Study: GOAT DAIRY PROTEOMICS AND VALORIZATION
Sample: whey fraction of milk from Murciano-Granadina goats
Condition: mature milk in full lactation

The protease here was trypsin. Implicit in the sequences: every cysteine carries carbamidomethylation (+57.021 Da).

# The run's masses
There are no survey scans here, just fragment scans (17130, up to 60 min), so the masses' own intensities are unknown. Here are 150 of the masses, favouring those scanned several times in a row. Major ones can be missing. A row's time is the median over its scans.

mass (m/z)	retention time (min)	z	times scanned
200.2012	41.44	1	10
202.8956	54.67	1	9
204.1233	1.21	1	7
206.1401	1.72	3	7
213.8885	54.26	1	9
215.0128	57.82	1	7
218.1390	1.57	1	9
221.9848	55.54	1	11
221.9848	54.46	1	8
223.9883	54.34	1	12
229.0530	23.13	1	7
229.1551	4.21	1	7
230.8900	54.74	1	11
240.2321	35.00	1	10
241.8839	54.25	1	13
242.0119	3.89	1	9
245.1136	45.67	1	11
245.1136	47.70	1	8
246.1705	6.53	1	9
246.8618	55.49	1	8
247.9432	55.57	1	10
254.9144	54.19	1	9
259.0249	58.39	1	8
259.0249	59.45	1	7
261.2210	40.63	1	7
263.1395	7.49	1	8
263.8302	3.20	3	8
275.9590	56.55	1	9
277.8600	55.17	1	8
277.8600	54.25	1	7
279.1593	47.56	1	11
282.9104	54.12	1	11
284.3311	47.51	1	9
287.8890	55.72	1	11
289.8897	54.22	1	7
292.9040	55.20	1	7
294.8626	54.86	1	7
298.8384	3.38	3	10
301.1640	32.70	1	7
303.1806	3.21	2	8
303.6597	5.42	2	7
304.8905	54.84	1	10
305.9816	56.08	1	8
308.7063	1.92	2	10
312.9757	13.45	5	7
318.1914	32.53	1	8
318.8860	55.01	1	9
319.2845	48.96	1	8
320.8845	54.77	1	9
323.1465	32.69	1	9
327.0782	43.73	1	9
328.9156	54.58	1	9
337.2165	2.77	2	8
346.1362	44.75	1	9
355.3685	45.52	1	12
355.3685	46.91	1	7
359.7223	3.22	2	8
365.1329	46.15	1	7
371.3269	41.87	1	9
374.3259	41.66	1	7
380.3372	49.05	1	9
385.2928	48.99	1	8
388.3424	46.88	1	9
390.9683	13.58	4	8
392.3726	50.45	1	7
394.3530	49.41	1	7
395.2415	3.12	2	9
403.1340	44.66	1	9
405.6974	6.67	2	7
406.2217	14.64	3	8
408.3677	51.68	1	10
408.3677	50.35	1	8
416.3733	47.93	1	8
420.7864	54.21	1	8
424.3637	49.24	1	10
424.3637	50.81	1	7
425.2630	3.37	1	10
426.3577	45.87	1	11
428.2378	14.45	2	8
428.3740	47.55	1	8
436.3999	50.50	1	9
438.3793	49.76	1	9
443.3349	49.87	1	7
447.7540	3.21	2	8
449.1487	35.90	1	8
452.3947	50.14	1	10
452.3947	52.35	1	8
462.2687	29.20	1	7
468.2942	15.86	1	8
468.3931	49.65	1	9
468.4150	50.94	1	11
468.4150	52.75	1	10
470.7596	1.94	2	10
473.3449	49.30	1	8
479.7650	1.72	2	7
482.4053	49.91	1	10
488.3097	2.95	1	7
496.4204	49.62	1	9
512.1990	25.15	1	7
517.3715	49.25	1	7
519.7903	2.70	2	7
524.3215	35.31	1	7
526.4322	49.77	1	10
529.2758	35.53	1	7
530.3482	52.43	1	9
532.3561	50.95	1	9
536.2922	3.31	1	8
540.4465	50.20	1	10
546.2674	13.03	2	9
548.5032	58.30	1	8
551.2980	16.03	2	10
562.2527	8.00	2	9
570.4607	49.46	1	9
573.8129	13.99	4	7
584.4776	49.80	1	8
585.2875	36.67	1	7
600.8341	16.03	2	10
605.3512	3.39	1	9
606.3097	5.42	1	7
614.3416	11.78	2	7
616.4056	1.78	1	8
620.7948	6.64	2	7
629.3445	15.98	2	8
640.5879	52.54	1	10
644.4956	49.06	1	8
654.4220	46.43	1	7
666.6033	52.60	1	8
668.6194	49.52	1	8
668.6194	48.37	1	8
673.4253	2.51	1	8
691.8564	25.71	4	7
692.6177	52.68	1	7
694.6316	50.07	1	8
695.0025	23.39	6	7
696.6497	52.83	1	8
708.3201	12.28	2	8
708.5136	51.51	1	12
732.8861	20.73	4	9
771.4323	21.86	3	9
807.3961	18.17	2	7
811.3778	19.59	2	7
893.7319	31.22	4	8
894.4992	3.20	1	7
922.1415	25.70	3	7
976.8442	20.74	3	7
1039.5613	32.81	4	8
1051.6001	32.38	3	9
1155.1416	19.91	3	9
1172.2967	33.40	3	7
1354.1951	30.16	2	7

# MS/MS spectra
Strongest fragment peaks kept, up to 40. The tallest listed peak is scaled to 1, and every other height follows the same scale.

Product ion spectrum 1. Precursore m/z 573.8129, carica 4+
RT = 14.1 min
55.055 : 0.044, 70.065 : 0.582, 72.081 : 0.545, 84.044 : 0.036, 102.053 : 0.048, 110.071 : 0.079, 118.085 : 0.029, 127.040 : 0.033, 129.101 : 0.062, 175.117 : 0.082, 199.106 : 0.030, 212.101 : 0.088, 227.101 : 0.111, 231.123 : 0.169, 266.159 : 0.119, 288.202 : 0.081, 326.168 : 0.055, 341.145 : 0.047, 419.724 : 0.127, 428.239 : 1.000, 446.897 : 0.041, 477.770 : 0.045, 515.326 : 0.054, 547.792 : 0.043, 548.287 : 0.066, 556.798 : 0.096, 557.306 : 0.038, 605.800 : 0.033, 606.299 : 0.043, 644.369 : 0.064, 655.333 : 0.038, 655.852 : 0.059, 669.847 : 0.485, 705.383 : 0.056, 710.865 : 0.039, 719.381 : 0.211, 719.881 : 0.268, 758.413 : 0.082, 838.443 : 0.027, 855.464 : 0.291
Peptide: KHPINHQGLSPEVPNENLLR
Estimated confidence: 0.99
Peak assignments:
428.239  b7++
70.065  Imm-P
72.081  Imm-V
669.847  b12++
855.464  b7
719.881  b13++ isotope
719.381  b13++
419.724  b7-NH3++
266.159  b2
227.101  internal-PE
556.798  b10++
212.101  internal-PN
175.117  y1
758.413  y6
288.202  y2
110.071  Imm-H
548.287  b10-NH3++
644.369  y5
326.168  internal-PEV
515.326  y4
102.053  Imm-E
341.145  internal-PNE
477.770  y8++
547.792  b10-H2O++
446.897  b12+++
710.865  b13-NH3++
84.044  Imm-E-H2O
199.106  internal-PE-CO
838.443  b7-NH3

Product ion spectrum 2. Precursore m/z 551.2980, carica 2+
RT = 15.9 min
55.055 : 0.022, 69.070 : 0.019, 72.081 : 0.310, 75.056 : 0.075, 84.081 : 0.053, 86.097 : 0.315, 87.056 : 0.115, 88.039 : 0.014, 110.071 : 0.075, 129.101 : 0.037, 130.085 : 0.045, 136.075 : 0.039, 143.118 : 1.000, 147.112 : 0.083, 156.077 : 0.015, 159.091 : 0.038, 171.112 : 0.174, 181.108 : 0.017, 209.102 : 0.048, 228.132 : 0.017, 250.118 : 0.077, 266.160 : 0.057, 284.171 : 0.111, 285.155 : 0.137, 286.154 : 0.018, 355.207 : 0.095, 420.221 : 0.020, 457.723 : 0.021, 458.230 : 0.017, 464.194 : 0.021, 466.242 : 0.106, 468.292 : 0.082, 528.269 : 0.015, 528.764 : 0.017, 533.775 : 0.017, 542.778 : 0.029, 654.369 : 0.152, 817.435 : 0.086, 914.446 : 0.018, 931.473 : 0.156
Peptide: GINYWLAHK
Estimated confidence: 0.99
Peak assignments:
143.118  a2
86.097  Imm-L/I
171.112  b2
931.473  y7
654.369  y5
285.155  b3
87.056  Imm-N
284.171  y2
466.242  y7++
355.207  y3
817.435  y6
147.112  y1
468.292  y4
110.071  Imm-H
266.160  y2-H2O
84.081  Imm-K-NH3
209.102  internal-AH
130.085  y1-NH3
136.075  Imm-Y
159.091  Imm-W
129.101  y1-H2O
542.778  precursor-NH3++
464.194  internal-NYW
914.446  y7-NH3
228.132  internal-IN
181.108  internal-AH-CO

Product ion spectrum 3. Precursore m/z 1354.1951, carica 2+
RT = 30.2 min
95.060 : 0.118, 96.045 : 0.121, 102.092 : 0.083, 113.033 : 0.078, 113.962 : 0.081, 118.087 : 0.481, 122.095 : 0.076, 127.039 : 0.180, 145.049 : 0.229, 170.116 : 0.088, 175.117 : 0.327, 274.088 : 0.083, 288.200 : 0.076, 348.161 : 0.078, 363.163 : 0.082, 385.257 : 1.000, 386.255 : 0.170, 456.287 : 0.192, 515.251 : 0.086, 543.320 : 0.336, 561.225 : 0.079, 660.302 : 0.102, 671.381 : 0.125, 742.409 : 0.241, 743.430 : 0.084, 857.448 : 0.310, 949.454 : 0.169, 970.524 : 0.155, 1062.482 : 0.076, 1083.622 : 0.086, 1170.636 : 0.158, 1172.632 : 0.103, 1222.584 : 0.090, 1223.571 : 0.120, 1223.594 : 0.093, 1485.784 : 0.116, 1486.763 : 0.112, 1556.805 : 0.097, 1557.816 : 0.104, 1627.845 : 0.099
Peptide: VAGTWYSLAMAASDISLLDAQSAPLR
Estimated confidence: 0.99
Peak assignments:
385.257  y3
543.320  y5
175.117  y1
857.448  y8
742.409  y7
456.287  y4
949.454  b9
1170.636  y11
970.524  y9
671.381  y6
1485.784  y14
1557.816  y15 isotope
660.302  b6-H2O
1627.845  y16
1556.805  y15
1223.594  b12 isotope
1222.584  b12
515.251  b5
1083.622  y10
1062.482  b10-H2O
288.200  y2

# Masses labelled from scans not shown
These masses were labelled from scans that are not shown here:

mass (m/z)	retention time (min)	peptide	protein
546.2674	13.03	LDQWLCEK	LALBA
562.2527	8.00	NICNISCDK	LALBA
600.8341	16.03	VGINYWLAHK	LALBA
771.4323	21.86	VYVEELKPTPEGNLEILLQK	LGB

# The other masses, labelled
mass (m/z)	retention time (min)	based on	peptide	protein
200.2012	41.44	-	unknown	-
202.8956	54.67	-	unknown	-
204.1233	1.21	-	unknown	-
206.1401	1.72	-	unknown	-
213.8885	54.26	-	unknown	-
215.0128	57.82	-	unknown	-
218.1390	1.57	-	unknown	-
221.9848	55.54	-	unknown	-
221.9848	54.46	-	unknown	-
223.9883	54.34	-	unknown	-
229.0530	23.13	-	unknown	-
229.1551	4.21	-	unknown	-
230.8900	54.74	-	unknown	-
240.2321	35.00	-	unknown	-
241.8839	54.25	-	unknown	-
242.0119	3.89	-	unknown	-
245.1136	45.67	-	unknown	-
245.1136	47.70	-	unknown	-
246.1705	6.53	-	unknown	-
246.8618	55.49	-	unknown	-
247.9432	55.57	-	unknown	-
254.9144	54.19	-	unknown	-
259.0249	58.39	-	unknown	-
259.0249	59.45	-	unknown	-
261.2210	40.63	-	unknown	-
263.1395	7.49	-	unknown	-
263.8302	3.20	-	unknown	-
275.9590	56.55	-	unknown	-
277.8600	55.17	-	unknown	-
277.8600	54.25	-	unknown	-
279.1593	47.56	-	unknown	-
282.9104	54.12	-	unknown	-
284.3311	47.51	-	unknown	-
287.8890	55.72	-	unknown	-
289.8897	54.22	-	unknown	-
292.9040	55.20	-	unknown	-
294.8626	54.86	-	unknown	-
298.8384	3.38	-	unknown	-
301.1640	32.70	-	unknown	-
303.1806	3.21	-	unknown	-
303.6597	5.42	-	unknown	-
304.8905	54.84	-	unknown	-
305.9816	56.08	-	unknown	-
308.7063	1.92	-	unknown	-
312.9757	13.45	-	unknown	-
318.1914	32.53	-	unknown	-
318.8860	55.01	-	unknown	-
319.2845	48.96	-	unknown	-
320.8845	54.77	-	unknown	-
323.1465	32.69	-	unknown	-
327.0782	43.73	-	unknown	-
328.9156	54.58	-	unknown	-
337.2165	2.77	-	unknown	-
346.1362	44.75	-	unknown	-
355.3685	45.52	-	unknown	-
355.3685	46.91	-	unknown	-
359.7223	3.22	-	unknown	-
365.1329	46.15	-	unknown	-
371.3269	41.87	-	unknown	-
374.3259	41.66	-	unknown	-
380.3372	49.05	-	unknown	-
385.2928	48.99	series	probably an ethoxylated polymer, one of a series 44.026 Da apart in neutral mass	-
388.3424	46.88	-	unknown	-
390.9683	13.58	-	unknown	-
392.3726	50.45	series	probably an ethoxylated polymer, one of a series 44.026 Da apart in neutral mass	-
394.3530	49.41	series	probably an ethoxylated polymer, one of a series 44.026 Da apart in neutral mass	-
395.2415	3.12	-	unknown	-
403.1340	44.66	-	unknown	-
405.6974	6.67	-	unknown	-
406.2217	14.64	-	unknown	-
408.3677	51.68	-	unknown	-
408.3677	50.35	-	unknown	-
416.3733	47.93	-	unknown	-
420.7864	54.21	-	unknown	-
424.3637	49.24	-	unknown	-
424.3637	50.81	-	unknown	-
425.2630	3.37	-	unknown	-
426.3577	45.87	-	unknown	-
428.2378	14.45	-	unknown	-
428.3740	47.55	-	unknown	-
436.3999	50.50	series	probably an ethoxylated polymer, one of a series 44.026 Da apart in neutral mass	-
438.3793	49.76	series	probably an ethoxylated polymer, one of a series 44.026 Da apart in neutral mass	-
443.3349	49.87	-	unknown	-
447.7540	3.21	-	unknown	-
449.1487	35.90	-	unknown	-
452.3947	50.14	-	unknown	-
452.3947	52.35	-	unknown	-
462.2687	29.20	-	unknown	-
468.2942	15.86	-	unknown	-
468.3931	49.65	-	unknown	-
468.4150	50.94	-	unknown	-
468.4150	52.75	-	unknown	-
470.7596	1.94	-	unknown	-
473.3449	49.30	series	probably an ethoxylated polymer, one of a series 44.026 Da apart in neutral mass	-
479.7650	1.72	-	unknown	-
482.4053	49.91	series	probably an ethoxylated polymer, one of a series 44.026 Da apart in neutral mass	-
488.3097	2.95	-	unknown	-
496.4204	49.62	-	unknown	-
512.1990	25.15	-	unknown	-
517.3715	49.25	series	probably an ethoxylated polymer, one of a series 44.026 Da apart in neutral mass	-
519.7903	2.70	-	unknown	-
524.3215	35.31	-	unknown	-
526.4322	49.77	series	probably an ethoxylated polymer, one of a series 44.026 Da apart in neutral mass	-
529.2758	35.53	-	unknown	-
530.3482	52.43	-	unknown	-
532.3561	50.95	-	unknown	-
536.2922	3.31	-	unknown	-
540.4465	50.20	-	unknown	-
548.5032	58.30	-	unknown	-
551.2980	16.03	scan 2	GINYWLAHK	LALBA
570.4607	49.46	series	probably an ethoxylated polymer, one of a series 44.026 Da apart in neutral mass	-
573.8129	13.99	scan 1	KHPINHQGLSPEVPNENLLR	Alpha-S1-casein (A0A858NCZ1)
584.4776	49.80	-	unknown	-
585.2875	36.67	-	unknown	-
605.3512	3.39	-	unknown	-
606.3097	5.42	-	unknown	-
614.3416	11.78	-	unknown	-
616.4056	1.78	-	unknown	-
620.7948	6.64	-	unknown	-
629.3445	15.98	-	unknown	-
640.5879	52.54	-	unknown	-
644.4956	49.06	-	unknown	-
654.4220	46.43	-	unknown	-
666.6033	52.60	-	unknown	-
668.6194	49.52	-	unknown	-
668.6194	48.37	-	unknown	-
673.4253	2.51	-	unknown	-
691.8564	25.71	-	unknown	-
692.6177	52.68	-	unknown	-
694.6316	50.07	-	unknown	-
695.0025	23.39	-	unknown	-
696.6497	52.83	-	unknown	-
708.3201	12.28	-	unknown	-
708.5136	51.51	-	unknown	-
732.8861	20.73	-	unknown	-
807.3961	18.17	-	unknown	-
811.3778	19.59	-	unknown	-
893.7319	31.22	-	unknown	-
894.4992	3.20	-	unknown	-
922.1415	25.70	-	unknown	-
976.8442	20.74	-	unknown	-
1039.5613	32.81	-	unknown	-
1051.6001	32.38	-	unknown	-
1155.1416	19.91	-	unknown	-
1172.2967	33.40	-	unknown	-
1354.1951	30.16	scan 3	VAGTWYSLAMAASDISLLDAQSAPLR	LGB

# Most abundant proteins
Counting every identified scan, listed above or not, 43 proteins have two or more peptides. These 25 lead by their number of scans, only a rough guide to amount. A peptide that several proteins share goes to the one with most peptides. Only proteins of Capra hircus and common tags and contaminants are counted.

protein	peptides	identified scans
Beta-lactoglobulin (LGB, P02756)	59	294
Alpha-lactalbumin (LALBA, P00712)	33	155
Alpha-S1-casein (A0A858NCZ1)	40	127
Beta-casein (CSN2, P33048)	28	86
Alpha-S2-casein (CSN1S2, P33049)	29	68
Serum amyloid A protein (LOC102168428, A0A452FLJ4)	21	50
Kappa-casein (CSN3, P02670)	11	38
Albumin (B3VHM9)	25	37
Beta-2-microglobulin (B2M, A0A452DY37)	13	30
Butyrophilin subfamily 1 member A1 (BTN1A1, A0A452FN55)	16	29
Keratin, type II cytoskeletal 1 (KRT1, P04264, Homo sapiens), a common contaminant	21	26
Serum amyloid A protein (LOC106503728, A0A452EX53)	6	26
Keratin, type I cytoskeletal 9 (KRT9, P35527, Homo sapiens), a common contaminant	18	25
Serum amyloid A protein (LOC100860781, A0A452ECD3)	13	24
Polymeric immunoglobulin receptor (A0A8C2R8E7)	8	17
Fatty acid binding protein 3 (H-FABP, Q6S4N9)	11	16
Secreted phosphoprotein 1 (SPP1, A0A452EN89)	3	14
Glycosylation-dependent cell adhesion molecule 1 (GLYCAM1, P81447)	8	13
Lactoperoxidase (LPO, A0A452E9Y6)	9	12
Odorant-binding protein 4 (LOC102186944, A0A452F4D1)	8	10
Trypsin (P00761, Sus scrofa), a common contaminant	7	10
Syndecan (SDC2, A0A8C2PAF2)	6	9
Cystatin C (CST3, A0A452DYR7)	5	8
Keratin, type I cytoskeletal 10 (KRT10, P13645, Homo sapiens), a common contaminant	7	7
C-X-C motif chemokine (A0A8C2SBD4)	5	7